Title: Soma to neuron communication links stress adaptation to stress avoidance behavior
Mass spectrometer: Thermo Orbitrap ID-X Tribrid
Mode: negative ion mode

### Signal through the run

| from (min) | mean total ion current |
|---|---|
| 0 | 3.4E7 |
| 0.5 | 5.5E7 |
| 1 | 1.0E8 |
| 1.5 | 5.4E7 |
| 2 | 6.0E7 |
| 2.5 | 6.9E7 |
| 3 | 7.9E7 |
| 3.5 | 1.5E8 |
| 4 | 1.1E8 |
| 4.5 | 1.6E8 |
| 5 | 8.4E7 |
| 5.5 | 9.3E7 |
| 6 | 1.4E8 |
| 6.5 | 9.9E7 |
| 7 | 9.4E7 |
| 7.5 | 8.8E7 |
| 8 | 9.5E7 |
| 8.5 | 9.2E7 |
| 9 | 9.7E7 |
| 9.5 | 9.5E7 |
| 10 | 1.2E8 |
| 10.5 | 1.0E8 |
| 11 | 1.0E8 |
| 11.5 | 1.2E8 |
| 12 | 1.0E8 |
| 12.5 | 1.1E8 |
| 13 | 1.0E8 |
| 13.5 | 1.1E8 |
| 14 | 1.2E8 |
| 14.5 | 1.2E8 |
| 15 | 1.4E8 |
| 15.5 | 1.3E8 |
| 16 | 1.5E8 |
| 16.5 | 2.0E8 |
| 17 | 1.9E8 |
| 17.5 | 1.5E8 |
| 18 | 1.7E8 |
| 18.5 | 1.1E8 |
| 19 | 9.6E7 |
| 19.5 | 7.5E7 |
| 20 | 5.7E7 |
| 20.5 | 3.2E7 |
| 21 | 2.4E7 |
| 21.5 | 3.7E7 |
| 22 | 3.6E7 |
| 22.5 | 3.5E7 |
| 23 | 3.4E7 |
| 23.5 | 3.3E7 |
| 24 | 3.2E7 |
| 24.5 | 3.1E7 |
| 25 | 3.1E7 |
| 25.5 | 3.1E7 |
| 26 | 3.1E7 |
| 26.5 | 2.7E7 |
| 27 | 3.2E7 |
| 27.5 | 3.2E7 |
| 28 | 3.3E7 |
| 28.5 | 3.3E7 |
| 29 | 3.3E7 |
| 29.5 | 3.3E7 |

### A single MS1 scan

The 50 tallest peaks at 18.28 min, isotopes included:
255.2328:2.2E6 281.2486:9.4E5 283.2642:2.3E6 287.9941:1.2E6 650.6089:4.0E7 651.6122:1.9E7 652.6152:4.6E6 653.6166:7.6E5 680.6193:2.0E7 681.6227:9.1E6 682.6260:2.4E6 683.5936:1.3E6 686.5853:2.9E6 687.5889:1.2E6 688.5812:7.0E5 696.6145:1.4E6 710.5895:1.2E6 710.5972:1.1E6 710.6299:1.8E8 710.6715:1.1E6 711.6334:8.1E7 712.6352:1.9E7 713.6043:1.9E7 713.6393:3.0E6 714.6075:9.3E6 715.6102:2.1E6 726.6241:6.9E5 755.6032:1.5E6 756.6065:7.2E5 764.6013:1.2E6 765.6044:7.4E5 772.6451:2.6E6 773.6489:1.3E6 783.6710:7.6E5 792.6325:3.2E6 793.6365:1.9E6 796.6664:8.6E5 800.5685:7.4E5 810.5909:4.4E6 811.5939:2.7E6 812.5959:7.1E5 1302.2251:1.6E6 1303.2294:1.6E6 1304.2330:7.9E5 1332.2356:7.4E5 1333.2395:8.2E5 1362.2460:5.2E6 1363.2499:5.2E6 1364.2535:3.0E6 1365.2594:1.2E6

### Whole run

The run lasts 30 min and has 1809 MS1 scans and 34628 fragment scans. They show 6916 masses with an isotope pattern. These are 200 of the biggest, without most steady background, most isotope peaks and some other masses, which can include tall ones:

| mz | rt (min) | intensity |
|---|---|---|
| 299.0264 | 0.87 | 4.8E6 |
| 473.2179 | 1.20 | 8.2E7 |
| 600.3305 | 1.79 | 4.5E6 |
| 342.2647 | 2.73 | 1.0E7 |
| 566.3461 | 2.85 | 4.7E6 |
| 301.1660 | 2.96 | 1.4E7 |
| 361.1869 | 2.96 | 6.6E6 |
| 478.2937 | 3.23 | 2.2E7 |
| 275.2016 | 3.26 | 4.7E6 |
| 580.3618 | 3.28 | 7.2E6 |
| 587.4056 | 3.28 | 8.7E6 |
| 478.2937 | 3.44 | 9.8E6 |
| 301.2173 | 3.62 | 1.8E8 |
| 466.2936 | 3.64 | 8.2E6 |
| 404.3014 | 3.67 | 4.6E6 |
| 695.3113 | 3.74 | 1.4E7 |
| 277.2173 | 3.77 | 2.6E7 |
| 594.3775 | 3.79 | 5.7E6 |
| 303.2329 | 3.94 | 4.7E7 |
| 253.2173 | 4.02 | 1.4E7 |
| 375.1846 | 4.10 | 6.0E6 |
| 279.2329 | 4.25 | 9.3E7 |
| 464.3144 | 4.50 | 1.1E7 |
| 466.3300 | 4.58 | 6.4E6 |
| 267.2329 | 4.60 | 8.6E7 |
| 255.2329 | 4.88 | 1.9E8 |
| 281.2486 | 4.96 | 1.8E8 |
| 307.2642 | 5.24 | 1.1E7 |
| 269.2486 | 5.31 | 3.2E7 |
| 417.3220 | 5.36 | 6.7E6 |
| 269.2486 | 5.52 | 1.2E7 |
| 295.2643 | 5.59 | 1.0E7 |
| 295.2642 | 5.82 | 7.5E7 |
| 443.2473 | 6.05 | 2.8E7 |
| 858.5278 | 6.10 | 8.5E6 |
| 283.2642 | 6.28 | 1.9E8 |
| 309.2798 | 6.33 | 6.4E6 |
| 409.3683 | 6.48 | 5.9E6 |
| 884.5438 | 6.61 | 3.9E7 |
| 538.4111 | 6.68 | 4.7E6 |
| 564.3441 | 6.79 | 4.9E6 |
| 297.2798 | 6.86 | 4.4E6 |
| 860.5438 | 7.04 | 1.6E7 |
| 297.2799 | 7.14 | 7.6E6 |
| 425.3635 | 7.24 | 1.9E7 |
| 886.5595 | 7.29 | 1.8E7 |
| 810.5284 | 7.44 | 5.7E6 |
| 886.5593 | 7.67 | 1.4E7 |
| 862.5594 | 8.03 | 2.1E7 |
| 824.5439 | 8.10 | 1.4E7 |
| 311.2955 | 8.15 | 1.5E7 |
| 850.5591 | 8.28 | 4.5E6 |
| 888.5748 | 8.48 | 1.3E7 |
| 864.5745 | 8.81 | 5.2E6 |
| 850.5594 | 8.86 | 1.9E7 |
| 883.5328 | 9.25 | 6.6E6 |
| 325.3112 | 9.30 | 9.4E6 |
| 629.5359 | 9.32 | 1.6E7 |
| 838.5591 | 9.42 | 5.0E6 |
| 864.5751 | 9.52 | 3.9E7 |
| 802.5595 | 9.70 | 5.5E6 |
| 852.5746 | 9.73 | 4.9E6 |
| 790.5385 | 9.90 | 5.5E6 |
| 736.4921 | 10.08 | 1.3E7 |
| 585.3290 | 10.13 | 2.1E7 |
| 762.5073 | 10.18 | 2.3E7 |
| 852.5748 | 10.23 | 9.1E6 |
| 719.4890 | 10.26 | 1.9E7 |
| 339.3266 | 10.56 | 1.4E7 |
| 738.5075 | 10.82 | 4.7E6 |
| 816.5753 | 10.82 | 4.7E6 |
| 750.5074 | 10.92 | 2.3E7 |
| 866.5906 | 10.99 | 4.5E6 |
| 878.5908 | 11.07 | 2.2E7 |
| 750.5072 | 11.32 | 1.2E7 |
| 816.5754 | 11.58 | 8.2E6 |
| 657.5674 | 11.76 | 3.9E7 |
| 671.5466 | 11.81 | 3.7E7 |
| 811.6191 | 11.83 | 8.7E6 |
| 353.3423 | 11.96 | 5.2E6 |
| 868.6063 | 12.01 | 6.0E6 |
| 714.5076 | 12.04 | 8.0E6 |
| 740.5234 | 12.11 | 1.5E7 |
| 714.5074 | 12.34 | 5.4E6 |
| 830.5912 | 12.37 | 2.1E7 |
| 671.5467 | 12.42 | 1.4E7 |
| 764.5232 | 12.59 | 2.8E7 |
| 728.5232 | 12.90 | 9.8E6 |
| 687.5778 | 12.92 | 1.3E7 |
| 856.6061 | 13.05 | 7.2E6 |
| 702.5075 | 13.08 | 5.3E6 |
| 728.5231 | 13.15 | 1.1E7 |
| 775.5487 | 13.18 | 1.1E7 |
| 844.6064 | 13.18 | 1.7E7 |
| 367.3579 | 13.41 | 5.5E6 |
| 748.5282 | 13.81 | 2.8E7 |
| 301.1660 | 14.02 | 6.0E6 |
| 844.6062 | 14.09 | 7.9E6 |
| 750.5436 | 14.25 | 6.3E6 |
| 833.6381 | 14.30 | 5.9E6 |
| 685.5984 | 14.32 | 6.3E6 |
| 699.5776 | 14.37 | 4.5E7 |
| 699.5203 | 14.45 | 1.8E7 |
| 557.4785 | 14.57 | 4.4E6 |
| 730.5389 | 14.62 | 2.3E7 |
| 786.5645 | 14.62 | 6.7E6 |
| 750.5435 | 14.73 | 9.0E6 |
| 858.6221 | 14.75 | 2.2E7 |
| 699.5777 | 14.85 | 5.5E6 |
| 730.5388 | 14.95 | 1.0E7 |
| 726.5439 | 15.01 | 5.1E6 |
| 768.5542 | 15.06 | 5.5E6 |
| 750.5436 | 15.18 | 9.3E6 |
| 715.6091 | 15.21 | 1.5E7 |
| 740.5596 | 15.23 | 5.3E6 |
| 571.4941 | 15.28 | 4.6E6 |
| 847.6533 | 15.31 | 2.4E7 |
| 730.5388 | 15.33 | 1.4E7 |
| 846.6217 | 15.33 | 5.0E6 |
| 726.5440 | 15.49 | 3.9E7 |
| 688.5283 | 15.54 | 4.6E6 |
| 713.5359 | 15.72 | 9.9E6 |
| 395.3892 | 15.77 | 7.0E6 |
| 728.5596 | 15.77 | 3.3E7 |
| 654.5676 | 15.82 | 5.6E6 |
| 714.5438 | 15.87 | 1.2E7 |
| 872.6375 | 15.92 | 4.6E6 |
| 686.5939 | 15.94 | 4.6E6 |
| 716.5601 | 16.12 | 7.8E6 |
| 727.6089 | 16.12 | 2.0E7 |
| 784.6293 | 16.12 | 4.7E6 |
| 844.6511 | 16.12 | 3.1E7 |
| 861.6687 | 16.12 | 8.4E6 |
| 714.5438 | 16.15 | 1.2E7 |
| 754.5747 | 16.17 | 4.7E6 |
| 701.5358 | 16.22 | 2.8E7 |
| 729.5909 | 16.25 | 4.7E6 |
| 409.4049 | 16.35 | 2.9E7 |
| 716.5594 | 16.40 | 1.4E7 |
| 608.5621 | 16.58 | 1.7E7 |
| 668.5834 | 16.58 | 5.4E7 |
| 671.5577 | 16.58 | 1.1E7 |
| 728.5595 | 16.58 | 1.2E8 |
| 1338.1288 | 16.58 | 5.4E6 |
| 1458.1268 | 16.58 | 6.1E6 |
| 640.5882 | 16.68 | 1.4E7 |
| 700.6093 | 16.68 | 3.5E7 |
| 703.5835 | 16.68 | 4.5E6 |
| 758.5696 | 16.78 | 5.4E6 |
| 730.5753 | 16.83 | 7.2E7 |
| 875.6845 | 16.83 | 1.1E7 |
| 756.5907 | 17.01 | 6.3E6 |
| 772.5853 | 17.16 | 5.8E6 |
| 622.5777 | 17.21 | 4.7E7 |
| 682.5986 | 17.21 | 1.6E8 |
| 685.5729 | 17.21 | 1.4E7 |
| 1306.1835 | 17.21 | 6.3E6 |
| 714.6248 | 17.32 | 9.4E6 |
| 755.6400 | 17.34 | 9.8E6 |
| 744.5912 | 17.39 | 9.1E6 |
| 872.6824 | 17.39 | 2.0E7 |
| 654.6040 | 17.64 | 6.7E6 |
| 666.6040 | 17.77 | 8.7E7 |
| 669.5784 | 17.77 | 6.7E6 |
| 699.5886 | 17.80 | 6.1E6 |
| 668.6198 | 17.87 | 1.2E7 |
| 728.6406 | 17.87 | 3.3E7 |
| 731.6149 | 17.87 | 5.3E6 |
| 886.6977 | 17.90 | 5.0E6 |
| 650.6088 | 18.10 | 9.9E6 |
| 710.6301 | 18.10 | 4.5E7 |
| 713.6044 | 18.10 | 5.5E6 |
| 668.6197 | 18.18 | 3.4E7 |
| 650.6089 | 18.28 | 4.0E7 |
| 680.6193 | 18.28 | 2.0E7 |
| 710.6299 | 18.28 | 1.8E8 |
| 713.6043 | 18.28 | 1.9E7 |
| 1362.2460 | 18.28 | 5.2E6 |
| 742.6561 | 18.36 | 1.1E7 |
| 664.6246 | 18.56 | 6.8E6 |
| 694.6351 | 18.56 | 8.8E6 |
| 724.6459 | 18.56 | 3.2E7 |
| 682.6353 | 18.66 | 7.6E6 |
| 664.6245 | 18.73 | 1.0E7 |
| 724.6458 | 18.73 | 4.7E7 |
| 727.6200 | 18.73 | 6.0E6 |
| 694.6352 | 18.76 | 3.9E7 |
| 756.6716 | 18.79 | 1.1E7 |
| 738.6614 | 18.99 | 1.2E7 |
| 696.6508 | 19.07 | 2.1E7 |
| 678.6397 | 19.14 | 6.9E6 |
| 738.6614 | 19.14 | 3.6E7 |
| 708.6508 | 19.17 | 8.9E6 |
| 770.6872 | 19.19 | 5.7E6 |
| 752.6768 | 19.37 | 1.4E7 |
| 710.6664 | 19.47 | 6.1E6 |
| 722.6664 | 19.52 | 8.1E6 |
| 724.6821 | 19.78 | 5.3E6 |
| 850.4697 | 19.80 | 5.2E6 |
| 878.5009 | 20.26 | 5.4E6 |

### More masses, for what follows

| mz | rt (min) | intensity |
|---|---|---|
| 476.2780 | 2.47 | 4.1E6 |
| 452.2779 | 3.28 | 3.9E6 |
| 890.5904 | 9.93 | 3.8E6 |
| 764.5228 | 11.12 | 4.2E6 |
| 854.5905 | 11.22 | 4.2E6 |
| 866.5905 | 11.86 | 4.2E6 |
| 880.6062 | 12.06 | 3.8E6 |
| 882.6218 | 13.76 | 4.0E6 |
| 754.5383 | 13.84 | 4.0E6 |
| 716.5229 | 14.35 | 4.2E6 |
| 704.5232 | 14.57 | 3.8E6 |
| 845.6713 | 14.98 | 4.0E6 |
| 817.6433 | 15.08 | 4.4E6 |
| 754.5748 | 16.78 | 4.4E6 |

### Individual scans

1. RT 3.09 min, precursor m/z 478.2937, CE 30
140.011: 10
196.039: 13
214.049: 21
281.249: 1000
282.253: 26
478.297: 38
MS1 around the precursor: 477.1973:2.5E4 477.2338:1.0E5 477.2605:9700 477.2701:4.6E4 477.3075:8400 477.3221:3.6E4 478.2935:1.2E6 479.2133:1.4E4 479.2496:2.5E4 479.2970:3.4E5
lysophosphatidylethanolamine; LPE 18:1; C23H46NO7P; [M-H]-.
Fragment ions:
281.249 C18H33O2-
478.297 C23H45NO7P- (precursor)

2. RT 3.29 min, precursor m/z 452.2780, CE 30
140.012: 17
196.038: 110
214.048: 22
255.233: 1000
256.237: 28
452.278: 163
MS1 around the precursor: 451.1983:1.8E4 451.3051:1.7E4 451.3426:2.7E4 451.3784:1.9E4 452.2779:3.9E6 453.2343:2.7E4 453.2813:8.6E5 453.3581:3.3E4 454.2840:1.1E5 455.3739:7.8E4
Lipid: LPE 16:0 (C21H44NO7P, [M-H]-).
Fragment ions:
196.038 C5H11NO5P-
255.233 C16H31O2-
452.278 C21H43NO7P- (precursor)

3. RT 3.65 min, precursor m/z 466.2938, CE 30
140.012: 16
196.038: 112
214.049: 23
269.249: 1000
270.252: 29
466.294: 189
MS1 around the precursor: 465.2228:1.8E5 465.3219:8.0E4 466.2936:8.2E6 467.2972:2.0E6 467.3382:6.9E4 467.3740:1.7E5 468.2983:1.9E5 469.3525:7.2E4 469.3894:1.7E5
LPE 17:0, C22H46NO7P, [M-H]-; lysophosphatidylethanolamine by its class-specific fragments.
Fragment ions:
196.038 C5H11NO5P-
269.249 C17H33O2-
466.294 C22H45NO7P- (precursor)

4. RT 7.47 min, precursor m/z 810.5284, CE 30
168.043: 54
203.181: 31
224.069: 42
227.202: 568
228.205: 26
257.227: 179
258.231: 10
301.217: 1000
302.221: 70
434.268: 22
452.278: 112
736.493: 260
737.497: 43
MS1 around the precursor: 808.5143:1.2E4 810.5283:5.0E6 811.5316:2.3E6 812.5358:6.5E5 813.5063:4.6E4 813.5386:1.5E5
Level 3: PC 14:0_20:5 | C42H74NO8P | [M+CH3COO]-.
Fragment ions:
168.043 C4H11NO4P-
224.069 C7H15NO5P-
227.202 C14H27O2-
257.227 C19H29-
301.217 C20H29O2-
452.278 C21H43NO7P-
736.493 C41H71NO8P- loss of C3H6O2

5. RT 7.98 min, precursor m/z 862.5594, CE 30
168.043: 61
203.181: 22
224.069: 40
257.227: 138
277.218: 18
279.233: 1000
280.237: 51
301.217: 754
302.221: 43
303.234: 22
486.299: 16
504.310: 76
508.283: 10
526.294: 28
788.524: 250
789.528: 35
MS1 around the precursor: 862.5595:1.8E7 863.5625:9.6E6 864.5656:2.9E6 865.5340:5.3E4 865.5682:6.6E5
phosphatidylcholine; PC 18:2_20:5; C46H78NO8P; [M+CH3COO]-.
Fragment ions:
168.043 C4H11NO4P-
224.069 C7H15NO5P-
257.227 C19H29-
279.233 C18H31O2-
301.217 C20H29O2-
504.310 C25H47NO7P-
788.524 C45H75NO8P- loss of C3H6O2

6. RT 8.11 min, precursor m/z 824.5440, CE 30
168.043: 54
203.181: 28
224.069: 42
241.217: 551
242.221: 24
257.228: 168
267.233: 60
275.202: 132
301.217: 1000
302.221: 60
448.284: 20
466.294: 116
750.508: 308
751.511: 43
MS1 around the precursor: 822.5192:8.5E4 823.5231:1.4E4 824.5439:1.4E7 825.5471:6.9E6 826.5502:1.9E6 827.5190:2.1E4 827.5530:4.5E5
Level 3: PC 15:0_20:5 | C43H76NO8P | [M+CH3COO]-. Double-bond positions are not determined.
Fragment ions:
168.043 C4H11NO4P-
224.069 C7H15NO5P-
241.217 C15H29O2-
257.228 C19H29-
267.233 C17H31O2-
275.202 C18H27O2-
301.217 C20H29O2-
466.294 C22H45NO7P-
750.508 C42H73NO8P- loss of C3H6O2

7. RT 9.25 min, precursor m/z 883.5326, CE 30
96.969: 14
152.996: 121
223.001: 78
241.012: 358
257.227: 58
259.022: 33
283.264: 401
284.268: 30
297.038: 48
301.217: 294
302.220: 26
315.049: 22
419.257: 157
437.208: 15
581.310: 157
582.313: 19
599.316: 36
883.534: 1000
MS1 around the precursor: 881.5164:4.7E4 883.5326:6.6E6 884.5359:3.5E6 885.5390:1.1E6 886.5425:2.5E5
PI 18:0_20:5, C47H81O13P, [M-H]-; phosphatidylinositol by its class-specific fragments.
Fragment ions:
152.996 C3H6O5P-
223.001 C6H8O7P-
241.012 C6H10O8P-
257.227 C19H29-
259.022 C6H12O9P-
283.264 C18H35O2-
297.038 C9H14O9P-
301.217 C20H29O2-
315.049 C9H16O10P-
419.257 C21H40O6P-
581.310 C27H50O11P-
883.534 C47H80O13P- (precursor)

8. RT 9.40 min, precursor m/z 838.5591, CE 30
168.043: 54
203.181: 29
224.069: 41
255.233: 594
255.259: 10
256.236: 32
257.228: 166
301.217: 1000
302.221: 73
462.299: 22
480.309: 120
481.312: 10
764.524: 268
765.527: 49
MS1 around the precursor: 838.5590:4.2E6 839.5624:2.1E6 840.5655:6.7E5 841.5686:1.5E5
PC 16:0_20:5, C44H78NO8P, [M+CH3COO]-; phosphatidylcholine by its class-specific fragments.
Fragment ions:
168.043 C4H11NO4P-
224.069 C7H15NO5P-
255.233 C16H31O2-
257.228 C19H29-
301.217 C20H29O2-
480.309 C23H47NO7P-
764.524 C43H75NO8P- loss of C3H6O2

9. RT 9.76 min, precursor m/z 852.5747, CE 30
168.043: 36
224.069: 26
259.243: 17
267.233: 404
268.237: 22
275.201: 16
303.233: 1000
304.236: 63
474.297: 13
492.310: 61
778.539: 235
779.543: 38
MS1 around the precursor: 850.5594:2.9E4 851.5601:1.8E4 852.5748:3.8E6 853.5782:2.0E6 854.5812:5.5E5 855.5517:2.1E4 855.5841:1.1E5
phosphatidylcholine; PC 17:1_20:4; C45H80NO8P; [M+CH3COO]-. Double-bond positions are not determined.
Fragment ions:
267.233 C17H31O2-
303.233 C20H31O2-
492.310 C24H47NO7P-
778.539 C44H77NO8P- loss of C3H6O2

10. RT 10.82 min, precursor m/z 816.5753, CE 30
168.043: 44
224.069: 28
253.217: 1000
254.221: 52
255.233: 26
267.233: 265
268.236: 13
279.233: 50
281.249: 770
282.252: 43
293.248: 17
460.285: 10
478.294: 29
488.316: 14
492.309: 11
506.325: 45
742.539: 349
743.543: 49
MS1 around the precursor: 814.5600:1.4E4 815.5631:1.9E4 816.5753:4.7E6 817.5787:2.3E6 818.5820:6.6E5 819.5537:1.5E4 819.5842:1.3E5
Fragments are those of a phosphatidylcholine. Mass fits PC 34:2, C42H80NO8P, as [M+CH3COO]-.
Fragment ions:
168.043 C4H11NO4P-
253.217 C16H29O2-
267.233 C17H31O2-
279.233 C18H31O2-
281.249 C18H33O2-
506.325 C25H49NO7P-
742.539 C41H77NO8P- loss of C3H6O2

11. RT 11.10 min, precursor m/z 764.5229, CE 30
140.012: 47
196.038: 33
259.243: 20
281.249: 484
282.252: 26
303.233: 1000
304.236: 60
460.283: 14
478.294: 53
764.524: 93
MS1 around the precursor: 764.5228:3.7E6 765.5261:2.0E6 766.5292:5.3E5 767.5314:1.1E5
Fragments are those of a phosphatidylethanolamine. Mass fits PE 18:1_20:4, C43H76NO8P, as [M-H]-. Double-bond positions are not determined.
Fragment ions:
140.012 C2H7NO4P-
281.249 C18H33O2-
303.233 C20H31O2-
478.294 C23H45NO7P-
764.524 C43H75NO8P- (precursor)

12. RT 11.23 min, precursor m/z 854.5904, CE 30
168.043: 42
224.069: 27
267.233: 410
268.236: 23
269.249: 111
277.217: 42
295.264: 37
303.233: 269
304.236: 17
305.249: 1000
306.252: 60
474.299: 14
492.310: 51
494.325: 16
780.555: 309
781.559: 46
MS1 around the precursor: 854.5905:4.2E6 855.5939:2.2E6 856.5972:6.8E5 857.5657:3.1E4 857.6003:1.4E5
[M+CH3COO]- of PC 17:1_20:3, C45H82NO8P (rule-based lipid annotation). Double-bond positions are not determined.
Fragment ions:
168.043 C4H11NO4P-
267.233 C17H31O2-
269.249 C17H33O2-
277.217 C18H29O2-
303.233 C20H31O2-
305.249 C20H33O2-
492.310 C24H47NO7P-
780.555 C44H79NO8P- loss of C3H6O2

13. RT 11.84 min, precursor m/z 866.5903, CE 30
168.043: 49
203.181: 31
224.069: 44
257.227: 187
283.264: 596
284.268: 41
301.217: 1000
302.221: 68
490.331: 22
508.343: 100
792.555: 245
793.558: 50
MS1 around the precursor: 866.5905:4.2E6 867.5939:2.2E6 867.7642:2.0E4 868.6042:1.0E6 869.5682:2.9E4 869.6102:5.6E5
phosphatidylcholine; PC 18:0_20:5; C46H82NO8P; [M+CH3COO]-.
Fragment ions:
168.043 C4H11NO4P-
224.069 C7H15NO5P-
257.227 C19H29-
283.264 C18H35O2-
301.217 C20H29O2-
792.555 C45H79NO8P- loss of C3H6O2

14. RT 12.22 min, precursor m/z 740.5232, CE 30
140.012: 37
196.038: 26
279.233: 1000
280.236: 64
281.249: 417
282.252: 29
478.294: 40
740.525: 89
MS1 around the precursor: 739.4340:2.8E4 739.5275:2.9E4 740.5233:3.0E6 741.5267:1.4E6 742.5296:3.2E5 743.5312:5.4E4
The fragments point to phosphatidylethanolamine: PE 18:1_18:2, C41H76NO8P, [M-H]-.
Fragment ions:
279.233 C18H31O2-
281.249 C18H33O2-
740.525 C41H75NO8P- (precursor)

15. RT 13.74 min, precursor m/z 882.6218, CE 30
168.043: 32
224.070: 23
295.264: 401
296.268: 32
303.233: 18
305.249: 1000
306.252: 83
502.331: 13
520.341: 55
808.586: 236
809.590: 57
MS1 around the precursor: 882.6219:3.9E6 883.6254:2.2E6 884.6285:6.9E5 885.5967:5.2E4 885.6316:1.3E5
[M+CH3COO]- of PC 19:1_20:3, C47H86NO8P (rule-based lipid annotation). Double-bond positions are not determined.
Fragment ions:
295.264 C19H35O2-
305.249 C20H33O2-
520.341 C26H51NO7P-
808.586 C46H83NO8P- loss of C3H6O2

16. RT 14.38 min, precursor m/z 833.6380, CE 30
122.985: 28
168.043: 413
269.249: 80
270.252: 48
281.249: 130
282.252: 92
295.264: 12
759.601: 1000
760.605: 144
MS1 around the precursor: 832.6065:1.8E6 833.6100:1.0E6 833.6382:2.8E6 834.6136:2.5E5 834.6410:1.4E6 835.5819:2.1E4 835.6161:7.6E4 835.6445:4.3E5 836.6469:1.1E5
Probably SM 38:1;O3, C43H87N2O7P, as [M+CH3COO]-. Estimated probability 0.88.
Fragment ions:
168.043 C4H11NO4P-
269.249 C17H33O2-
281.249 C18H33O2-
759.601 C42H84N2O7P- loss of C3H6O2

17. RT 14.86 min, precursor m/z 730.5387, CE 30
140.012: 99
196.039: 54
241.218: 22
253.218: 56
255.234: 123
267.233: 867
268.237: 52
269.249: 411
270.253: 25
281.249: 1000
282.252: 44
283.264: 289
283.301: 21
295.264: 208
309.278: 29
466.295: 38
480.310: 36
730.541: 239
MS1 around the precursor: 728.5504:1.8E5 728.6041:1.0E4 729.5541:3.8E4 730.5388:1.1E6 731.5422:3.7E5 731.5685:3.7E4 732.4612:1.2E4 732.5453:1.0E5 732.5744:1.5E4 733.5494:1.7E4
phosphatidylethanolamine; PE 35:1; C40H78NO8P; [M-H]-. Sum composition; the individual chains are not resolved.
Fragment ions:
140.012 C2H7NO4P-
196.039 C5H11NO5P-
255.234 C16H31O2-
267.233 C17H31O2-
269.249 C17H33O2-
281.249 C18H33O2-
283.264 C18H35O2-
295.264 C19H35O2-
730.541 C40H77NO8P- (precursor)

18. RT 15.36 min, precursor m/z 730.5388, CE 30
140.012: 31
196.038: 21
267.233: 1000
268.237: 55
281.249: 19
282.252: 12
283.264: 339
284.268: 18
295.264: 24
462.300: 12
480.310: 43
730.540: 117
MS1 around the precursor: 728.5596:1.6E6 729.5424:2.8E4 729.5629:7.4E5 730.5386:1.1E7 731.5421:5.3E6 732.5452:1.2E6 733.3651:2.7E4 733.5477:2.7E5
phosphatidylethanolamine; PE 17:1_18:0; C40H78NO8P; [M-H]-.
Fragment ions:
267.233 C17H31O2-
283.264 C18H35O2-
480.310 C23H47NO7P-
730.540 C40H77NO8P- (precursor)

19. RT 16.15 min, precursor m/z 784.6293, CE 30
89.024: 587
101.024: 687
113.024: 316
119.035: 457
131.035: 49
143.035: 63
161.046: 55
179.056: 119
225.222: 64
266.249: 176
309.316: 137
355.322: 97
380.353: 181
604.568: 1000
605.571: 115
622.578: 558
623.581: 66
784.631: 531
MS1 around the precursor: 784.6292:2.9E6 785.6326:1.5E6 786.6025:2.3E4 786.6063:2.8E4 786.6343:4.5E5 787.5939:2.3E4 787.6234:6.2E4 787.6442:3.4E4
Lipid HexCer 39:1;O3 (C45H87NO9, [M-H]-); chains and positions are not fixed. Estimated probability 0.92.
Fragment ions:
89.024 C3H5O3-
101.024 C4H5O3-
113.024 C5H5O3-
119.035 C4H7O4-
131.035 C5H7O4-
143.035 C6H7O4-
161.046 C6H9O5-
179.056 C6H11O6-
225.222 C15H29O-
266.249 C17H32NO-
309.316 C21H41O-
355.322 C22H43O3-
380.353 C24H46NO2-
604.568 C39H74NO3-
622.578 C39H76NO4-
784.631 C45H86NO9- (precursor)

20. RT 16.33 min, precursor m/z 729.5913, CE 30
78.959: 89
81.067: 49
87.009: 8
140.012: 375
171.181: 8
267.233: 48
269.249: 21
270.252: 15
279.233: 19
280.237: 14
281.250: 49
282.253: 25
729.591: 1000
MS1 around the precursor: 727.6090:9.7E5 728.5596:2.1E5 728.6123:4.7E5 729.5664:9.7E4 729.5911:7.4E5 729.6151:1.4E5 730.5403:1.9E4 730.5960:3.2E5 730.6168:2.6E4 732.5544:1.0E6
Lipid PE-Cer 39:1;O2 (C41H83N2O6P, [M-H]-); chains and positions are not fixed. Estimated probability 0.95.
Fragment ions:
78.959 O3P-
140.012 C2H7NO4P-
267.233 C17H31O2-
269.249 C17H33O2-
279.233 C18H31O2-
729.591 C41H82N2O6P- (precursor)

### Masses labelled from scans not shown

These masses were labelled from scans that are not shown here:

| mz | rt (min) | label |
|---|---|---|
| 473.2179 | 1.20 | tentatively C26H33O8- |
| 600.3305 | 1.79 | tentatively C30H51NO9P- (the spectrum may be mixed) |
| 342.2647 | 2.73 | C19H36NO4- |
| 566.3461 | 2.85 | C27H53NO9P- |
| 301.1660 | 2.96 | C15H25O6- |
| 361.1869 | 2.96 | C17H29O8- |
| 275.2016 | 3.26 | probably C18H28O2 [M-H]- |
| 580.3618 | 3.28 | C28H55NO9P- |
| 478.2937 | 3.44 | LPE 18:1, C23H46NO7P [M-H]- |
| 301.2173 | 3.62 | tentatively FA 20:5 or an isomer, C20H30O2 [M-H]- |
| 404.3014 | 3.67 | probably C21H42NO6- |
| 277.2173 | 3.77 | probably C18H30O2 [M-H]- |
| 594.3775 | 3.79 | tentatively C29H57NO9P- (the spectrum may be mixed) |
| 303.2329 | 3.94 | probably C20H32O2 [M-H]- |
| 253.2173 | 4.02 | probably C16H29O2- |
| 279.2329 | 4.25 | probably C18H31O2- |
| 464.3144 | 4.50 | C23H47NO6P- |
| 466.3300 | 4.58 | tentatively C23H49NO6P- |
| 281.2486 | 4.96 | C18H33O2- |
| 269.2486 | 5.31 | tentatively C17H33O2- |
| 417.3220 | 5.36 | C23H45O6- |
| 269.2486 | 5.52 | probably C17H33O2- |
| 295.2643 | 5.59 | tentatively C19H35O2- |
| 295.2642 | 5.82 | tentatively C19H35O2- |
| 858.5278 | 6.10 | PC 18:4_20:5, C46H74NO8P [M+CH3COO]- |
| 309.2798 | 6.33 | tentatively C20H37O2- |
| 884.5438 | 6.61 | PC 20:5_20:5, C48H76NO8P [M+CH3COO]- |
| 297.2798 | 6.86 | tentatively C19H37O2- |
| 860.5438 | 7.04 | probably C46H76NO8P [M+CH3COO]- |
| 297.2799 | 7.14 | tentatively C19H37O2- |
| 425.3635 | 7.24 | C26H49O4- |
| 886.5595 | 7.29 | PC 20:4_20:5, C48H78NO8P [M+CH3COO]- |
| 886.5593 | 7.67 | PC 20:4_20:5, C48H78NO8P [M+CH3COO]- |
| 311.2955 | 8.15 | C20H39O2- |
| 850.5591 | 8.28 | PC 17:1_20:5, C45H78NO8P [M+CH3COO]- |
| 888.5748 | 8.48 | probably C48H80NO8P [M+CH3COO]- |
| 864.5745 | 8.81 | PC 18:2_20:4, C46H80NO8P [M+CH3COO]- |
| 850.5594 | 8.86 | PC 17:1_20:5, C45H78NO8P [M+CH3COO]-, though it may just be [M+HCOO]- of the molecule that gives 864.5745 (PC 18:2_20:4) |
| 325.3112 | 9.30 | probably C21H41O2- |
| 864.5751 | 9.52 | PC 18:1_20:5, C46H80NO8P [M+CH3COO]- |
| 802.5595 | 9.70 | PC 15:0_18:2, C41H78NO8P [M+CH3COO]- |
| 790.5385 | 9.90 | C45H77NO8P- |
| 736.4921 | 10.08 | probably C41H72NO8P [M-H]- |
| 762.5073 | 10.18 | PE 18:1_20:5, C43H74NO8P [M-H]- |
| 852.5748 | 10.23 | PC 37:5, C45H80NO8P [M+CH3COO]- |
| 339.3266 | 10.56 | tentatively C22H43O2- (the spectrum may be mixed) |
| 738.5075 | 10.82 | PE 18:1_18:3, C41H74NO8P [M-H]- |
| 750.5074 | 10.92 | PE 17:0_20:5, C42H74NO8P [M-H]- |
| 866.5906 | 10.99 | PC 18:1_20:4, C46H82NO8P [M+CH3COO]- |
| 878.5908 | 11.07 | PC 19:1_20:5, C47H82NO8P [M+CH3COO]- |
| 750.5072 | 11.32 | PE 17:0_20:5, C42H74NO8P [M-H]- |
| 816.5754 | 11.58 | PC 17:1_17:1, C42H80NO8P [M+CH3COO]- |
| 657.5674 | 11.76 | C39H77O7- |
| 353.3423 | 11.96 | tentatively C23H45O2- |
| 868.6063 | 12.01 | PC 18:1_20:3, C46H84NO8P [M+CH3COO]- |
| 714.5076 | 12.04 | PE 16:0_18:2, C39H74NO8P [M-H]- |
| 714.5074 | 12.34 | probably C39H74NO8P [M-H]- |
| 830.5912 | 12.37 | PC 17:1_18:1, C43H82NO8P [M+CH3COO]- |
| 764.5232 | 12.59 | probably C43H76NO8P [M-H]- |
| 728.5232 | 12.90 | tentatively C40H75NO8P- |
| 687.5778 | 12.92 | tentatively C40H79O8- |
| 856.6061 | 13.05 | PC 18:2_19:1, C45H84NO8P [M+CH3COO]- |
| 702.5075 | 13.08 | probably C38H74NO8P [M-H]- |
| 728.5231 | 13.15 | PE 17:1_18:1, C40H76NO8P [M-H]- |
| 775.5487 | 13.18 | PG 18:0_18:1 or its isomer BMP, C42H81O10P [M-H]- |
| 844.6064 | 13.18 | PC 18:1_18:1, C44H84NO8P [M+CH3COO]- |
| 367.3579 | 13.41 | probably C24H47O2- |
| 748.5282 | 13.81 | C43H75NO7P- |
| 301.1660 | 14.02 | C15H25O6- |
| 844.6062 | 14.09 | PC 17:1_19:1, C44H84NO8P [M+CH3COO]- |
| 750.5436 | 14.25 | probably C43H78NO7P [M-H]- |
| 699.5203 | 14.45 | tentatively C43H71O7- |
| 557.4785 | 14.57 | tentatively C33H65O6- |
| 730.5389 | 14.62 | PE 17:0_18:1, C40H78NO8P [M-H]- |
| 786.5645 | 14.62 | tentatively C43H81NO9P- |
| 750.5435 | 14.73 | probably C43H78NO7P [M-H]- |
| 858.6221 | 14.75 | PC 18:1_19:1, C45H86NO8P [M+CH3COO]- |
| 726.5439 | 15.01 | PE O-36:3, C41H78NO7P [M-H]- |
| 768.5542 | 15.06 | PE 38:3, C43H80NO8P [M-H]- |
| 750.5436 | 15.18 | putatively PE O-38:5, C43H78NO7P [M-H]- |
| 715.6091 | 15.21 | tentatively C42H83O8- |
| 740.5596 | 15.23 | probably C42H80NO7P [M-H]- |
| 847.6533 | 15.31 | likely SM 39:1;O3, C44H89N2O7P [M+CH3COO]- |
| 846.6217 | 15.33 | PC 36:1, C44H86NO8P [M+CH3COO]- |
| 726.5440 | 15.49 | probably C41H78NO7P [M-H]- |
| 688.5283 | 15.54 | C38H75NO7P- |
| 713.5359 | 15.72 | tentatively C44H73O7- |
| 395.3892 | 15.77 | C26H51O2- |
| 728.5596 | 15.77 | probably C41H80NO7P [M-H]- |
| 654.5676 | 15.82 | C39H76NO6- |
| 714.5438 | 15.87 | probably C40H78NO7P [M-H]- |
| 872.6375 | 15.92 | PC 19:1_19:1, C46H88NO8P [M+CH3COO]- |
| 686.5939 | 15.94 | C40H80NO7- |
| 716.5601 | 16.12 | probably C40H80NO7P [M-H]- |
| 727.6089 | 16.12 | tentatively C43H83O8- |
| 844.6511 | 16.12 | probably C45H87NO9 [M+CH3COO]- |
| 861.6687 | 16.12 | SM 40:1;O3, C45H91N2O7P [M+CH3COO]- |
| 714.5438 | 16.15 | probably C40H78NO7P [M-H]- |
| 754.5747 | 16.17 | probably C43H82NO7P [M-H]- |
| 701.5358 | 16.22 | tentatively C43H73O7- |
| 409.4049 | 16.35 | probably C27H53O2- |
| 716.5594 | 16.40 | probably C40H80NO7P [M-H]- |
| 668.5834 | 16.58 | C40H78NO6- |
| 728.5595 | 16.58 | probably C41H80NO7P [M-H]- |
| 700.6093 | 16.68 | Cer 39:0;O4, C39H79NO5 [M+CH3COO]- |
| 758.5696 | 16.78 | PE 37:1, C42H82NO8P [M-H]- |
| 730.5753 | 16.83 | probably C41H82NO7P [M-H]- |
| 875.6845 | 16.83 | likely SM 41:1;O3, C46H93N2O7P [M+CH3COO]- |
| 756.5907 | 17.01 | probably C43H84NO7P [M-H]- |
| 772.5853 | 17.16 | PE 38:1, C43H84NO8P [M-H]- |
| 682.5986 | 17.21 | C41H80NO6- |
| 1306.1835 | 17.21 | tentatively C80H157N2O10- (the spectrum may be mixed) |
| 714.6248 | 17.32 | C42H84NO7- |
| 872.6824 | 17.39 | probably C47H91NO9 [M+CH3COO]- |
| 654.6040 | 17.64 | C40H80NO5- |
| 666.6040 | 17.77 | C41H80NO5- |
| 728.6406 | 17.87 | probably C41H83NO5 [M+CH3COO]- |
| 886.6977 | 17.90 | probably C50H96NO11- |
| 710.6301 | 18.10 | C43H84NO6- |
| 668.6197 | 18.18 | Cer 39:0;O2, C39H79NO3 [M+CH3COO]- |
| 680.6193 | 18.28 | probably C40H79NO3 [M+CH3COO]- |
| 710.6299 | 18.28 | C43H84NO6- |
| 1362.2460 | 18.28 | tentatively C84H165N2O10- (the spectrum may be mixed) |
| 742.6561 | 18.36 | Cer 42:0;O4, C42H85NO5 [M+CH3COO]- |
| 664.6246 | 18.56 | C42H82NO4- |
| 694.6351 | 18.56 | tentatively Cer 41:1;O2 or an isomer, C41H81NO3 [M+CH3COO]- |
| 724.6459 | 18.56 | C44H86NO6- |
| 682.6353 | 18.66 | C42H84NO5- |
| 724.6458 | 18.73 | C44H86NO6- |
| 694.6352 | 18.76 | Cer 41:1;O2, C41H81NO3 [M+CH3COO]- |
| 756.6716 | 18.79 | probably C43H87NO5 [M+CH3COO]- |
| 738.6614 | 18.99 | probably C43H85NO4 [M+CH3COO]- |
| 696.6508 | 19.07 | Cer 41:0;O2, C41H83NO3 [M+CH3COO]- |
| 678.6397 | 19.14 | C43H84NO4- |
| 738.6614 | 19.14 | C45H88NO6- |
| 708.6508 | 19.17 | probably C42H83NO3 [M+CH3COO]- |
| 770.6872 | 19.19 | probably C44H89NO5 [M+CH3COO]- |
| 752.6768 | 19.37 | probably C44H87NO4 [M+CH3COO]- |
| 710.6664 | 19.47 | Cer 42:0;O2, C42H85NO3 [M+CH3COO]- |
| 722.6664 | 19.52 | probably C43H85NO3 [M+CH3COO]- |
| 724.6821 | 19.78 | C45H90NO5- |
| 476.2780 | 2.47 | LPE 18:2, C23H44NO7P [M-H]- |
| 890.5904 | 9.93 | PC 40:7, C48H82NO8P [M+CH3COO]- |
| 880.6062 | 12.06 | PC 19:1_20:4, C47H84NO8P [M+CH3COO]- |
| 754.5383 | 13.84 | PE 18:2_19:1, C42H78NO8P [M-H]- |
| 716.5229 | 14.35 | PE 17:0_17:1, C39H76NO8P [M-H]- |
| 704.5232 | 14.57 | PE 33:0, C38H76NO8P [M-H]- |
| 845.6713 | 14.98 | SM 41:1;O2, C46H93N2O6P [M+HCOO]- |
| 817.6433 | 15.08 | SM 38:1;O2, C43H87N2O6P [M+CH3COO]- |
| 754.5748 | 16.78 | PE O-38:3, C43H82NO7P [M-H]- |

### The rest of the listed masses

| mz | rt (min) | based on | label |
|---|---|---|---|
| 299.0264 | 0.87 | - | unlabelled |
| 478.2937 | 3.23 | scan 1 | LPE 18:1, C23H46NO7P [M-H]- |
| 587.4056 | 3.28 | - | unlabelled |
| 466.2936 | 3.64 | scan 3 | LPE 17:0, C22H46NO7P [M-H]- |
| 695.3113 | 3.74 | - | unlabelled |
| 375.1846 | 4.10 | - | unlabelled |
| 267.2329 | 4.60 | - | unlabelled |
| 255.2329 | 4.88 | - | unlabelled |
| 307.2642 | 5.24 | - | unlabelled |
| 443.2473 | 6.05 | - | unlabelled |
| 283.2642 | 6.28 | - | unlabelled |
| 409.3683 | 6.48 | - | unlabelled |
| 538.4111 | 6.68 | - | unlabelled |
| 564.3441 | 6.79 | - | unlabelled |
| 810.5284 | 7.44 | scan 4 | PC 14:0_20:5, C42H74NO8P [M+CH3COO]- |
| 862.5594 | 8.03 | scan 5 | PC 18:2_20:5, C46H78NO8P [M+CH3COO]- |
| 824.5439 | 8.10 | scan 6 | PC 15:0_20:5, C43H76NO8P [M+CH3COO]- |
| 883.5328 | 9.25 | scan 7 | PI 18:0_20:5, C47H81O13P [M-H]- |
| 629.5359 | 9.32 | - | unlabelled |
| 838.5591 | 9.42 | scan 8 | PC 16:0_20:5, C44H78NO8P [M+CH3COO]- |
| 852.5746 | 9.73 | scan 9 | PC 17:1_20:4, C45H80NO8P [M+CH3COO]- |
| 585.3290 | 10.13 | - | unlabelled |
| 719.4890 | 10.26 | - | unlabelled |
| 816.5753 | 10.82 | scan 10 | PC 34:2, C42H80NO8P [M+CH3COO]- |
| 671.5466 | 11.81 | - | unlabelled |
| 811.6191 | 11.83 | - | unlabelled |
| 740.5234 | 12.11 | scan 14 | PE 18:1_18:2, C41H76NO8P [M-H]- |
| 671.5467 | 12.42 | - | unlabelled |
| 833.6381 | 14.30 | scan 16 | likely SM 38:1;O3, C43H87N2O7P [M+CH3COO]- |
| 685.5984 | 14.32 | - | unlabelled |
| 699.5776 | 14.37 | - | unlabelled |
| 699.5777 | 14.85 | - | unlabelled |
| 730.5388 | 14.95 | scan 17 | PE 35:1, C40H78NO8P [M-H]- |
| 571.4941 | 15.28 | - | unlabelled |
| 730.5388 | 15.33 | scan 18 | PE 17:1_18:0, C40H78NO8P [M-H]- |
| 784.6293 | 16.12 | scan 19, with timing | probably [M-H]- of the molecule that gives 844.6511 (C45H87NO9) |
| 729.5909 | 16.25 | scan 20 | PE-Cer 39:1;O2, C41H83N2O6P [M-H]- |
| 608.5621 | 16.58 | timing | probably [M-H]- of the molecule that gives 668.5834 (C38H75NO4) |
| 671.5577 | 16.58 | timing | probably [M+NO3]- of the molecule that gives 668.5834 (C38H75NO4) |
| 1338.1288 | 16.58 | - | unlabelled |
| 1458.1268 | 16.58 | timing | probably [2M-H]- of the molecule that gives 728.5595 (C41H80NO7P) |
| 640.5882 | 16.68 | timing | probably [M-H]- of the molecule that gives 700.6093 (Cer 39:0;O4) |
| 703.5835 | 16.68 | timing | probably [M+NO3]- of the molecule that gives 700.6093 (Cer 39:0;O4) |
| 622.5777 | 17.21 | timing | probably [M-H]- of the molecule that gives 682.5986 (C39H77NO4) |
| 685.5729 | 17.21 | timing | probably [M+NO3]- of the molecule that gives 682.5986 (C39H77NO4) |
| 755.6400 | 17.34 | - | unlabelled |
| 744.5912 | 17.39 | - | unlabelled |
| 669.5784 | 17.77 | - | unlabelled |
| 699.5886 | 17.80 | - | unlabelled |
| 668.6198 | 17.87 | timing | probably [M-H]- of the molecule that gives 728.6406 (C41H83NO5) |
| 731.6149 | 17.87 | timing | probably [M+NO3]- of the molecule that gives 728.6406 (C41H83NO5) |
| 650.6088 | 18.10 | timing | probably [M-H]- of the molecule that gives 710.6301 (C41H81NO4) |
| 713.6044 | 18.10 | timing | probably [M+NO3]- of the molecule that gives 710.6301 (C41H81NO4) |
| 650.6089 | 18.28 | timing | probably [M-H]- of the molecule that gives 710.6299 (C41H81NO4) |
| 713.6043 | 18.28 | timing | probably [M+NO3]- of the molecule that gives 710.6299 (C41H81NO4) |
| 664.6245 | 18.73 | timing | probably [M-H]- of the molecule that gives 724.6458 (C42H83NO4) |
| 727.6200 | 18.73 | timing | probably [M+NO3]- of the molecule that gives 724.6458 (C42H83NO4) |
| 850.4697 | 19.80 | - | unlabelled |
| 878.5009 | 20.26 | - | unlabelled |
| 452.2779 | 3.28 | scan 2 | LPE 16:0, C21H44NO7P [M-H]- |
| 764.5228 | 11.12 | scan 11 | PE 18:1_20:4, C43H76NO8P [M-H]- |
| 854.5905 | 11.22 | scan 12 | PC 17:1_20:3, C45H82NO8P [M+CH3COO]- |
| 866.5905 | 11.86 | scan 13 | PC 18:0_20:5, C46H82NO8P [M+CH3COO]- |
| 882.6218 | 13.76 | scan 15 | PC 19:1_20:3, C47H86NO8P [M+CH3COO]- |

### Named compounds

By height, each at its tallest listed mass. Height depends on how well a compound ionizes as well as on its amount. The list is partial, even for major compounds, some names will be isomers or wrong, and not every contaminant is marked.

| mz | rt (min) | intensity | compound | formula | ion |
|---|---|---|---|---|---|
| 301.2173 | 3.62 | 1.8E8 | tentatively FA 20:5 or an isomer | C20H30O2 | [M-H]- |
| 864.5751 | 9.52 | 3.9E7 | PC 18:1_20:5 | C46H80NO8P | [M+CH3COO]- |
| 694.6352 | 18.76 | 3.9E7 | Cer 41:1;O2 | C41H81NO3 | [M+CH3COO]- |
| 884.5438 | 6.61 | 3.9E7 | PC 20:5_20:5 | C48H76NO8P | [M+CH3COO]- |
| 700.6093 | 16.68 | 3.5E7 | Cer 39:0;O4 | C39H79NO5 | [M+CH3COO]- |
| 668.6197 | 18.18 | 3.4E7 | Cer 39:0;O2 | C39H79NO3 | [M+CH3COO]- |
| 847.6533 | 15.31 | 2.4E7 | likely SM 39:1;O3 | C44H89N2O7P | [M+CH3COO]- |
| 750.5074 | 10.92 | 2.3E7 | PE 17:0_20:5 | C42H74NO8P | [M-H]- |
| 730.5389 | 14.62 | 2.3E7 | PE 17:0_18:1 | C40H78NO8P | [M-H]- |
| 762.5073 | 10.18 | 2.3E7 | PE 18:1_20:5 | C43H74NO8P | [M-H]- |
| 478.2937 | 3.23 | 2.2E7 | LPE 18:1 | C23H46NO7P | [M-H]- |
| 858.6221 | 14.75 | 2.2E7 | PC 18:1_19:1 | C45H86NO8P | [M+CH3COO]- |
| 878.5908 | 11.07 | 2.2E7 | PC 19:1_20:5 | C47H82NO8P | [M+CH3COO]- |
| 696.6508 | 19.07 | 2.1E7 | Cer 41:0;O2 | C41H83NO3 | [M+CH3COO]- |
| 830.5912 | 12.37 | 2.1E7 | PC 17:1_18:1 | C43H82NO8P | [M+CH3COO]- |
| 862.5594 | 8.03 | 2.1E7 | PC 18:2_20:5 | C46H78NO8P | [M+CH3COO]- |
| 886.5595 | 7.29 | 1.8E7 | PC 20:4_20:5 | C48H78NO8P | [M+CH3COO]- |
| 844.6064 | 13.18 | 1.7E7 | PC 18:1_18:1 | C44H84NO8P | [M+CH3COO]- |
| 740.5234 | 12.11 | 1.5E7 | PE 18:1_18:2 | C41H76NO8P | [M-H]- |
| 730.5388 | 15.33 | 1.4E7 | PE 17:1_18:0 | C40H78NO8P | [M-H]- |
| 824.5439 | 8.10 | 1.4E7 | PC 15:0_20:5 | C43H76NO8P | [M+CH3COO]- |
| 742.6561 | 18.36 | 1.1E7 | Cer 42:0;O4 | C42H85NO5 | [M+CH3COO]- |
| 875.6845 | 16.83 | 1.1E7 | likely SM 41:1;O3 | C46H93N2O7P | [M+CH3COO]- |
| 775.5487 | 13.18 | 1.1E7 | PG 18:0_18:1 or its isomer BMP | C42H81O10P | [M-H]- |
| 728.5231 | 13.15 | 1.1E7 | PE 17:1_18:1 | C40H76NO8P | [M-H]- |
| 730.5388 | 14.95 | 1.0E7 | PE 35:1 | C40H78NO8P | [M-H]- |
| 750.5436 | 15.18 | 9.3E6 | putatively PE O-38:5 | C43H78NO7P | [M-H]- |
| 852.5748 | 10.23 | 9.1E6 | PC 37:5 | C45H80NO8P | [M+CH3COO]- |
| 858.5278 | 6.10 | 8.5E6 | PC 18:4_20:5 | C46H74NO8P | [M+CH3COO]- |
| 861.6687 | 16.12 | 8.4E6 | SM 40:1;O3 | C45H91N2O7P | [M+CH3COO]- |
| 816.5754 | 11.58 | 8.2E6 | PC 17:1_17:1 | C42H80NO8P | [M+CH3COO]- |
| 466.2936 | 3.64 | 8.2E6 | LPE 17:0 | C22H46NO7P | [M-H]- |
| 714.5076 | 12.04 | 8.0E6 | PE 16:0_18:2 | C39H74NO8P | [M-H]- |
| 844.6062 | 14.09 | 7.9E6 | PC 17:1_19:1 | C44H84NO8P | [M+CH3COO]- |
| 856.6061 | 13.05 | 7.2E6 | PC 18:2_19:1 | C45H84NO8P | [M+CH3COO]- |
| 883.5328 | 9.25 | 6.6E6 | PI 18:0_20:5 | C47H81O13P | [M-H]- |
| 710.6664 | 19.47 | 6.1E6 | Cer 42:0;O2 | C42H85NO3 | [M+CH3COO]- |
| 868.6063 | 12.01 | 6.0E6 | PC 18:1_20:3 | C46H84NO8P | [M+CH3COO]- |
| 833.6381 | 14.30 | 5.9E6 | likely SM 38:1;O3 | C43H87N2O7P | [M+CH3COO]- |
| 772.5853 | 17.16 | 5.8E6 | PE 38:1 | C43H84NO8P | [M-H]- |
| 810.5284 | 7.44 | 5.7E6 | PC 14:0_20:5 | C42H74NO8P | [M+CH3COO]- |
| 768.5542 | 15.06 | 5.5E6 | PE 38:3 | C43H80NO8P | [M-H]- |
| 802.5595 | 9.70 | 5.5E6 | PC 15:0_18:2 | C41H78NO8P | [M+CH3COO]- |
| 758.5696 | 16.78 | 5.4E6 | PE 37:1 | C42H82NO8P | [M-H]- |
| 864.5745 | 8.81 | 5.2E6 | PC 18:2_20:4 | C46H80NO8P | [M+CH3COO]- |
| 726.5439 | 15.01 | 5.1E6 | PE O-36:3 | C41H78NO7P | [M-H]- |
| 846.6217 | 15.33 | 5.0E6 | PC 36:1 | C44H86NO8P | [M+CH3COO]- |
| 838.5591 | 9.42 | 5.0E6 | PC 16:0_20:5 | C44H78NO8P | [M+CH3COO]- |
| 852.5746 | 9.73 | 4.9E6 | PC 17:1_20:4 | C45H80NO8P | [M+CH3COO]- |
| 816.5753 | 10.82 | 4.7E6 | PC 34:2 | C42H80NO8P | [M+CH3COO]- |
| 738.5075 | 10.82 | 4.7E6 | PE 18:1_18:3 | C41H74NO8P | [M-H]- |
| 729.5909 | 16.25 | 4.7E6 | PE-Cer 39:1;O2 | C41H83N2O6P | [M-H]- |
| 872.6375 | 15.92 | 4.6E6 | PC 19:1_19:1 | C46H88NO8P | [M+CH3COO]- |
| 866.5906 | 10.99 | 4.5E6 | PC 18:1_20:4 | C46H82NO8P | [M+CH3COO]- |
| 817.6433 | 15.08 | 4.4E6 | SM 38:1;O2 | C43H87N2O6P | [M+CH3COO]- |
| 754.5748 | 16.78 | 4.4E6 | PE O-38:3 | C43H82NO7P | [M-H]- |
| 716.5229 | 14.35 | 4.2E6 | PE 17:0_17:1 | C39H76NO8P | [M-H]- |
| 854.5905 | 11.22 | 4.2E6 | PC 17:1_20:3 | C45H82NO8P | [M+CH3COO]- |
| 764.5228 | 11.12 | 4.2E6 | PE 18:1_20:4 | C43H76NO8P | [M-H]- |
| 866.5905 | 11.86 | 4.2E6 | PC 18:0_20:5 | C46H82NO8P | [M+CH3COO]- |
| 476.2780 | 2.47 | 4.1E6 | LPE 18:2 | C23H44NO7P | [M-H]- |
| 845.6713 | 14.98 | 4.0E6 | SM 41:1;O2 | C46H93N2O6P | [M+HCOO]- |
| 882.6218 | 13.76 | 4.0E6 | PC 19:1_20:3 | C47H86NO8P | [M+CH3COO]- |
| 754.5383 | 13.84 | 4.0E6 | PE 18:2_19:1 | C42H78NO8P | [M-H]- |
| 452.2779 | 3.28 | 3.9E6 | LPE 16:0 | C21H44NO7P | [M-H]- |
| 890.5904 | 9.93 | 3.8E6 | PC 40:7 | C48H82NO8P | [M+CH3COO]- |
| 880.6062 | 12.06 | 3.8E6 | PC 19:1_20:4 | C47H84NO8P | [M+CH3COO]- |
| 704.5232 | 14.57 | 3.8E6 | PE 33:0 | C38H76NO8P | [M-H]- |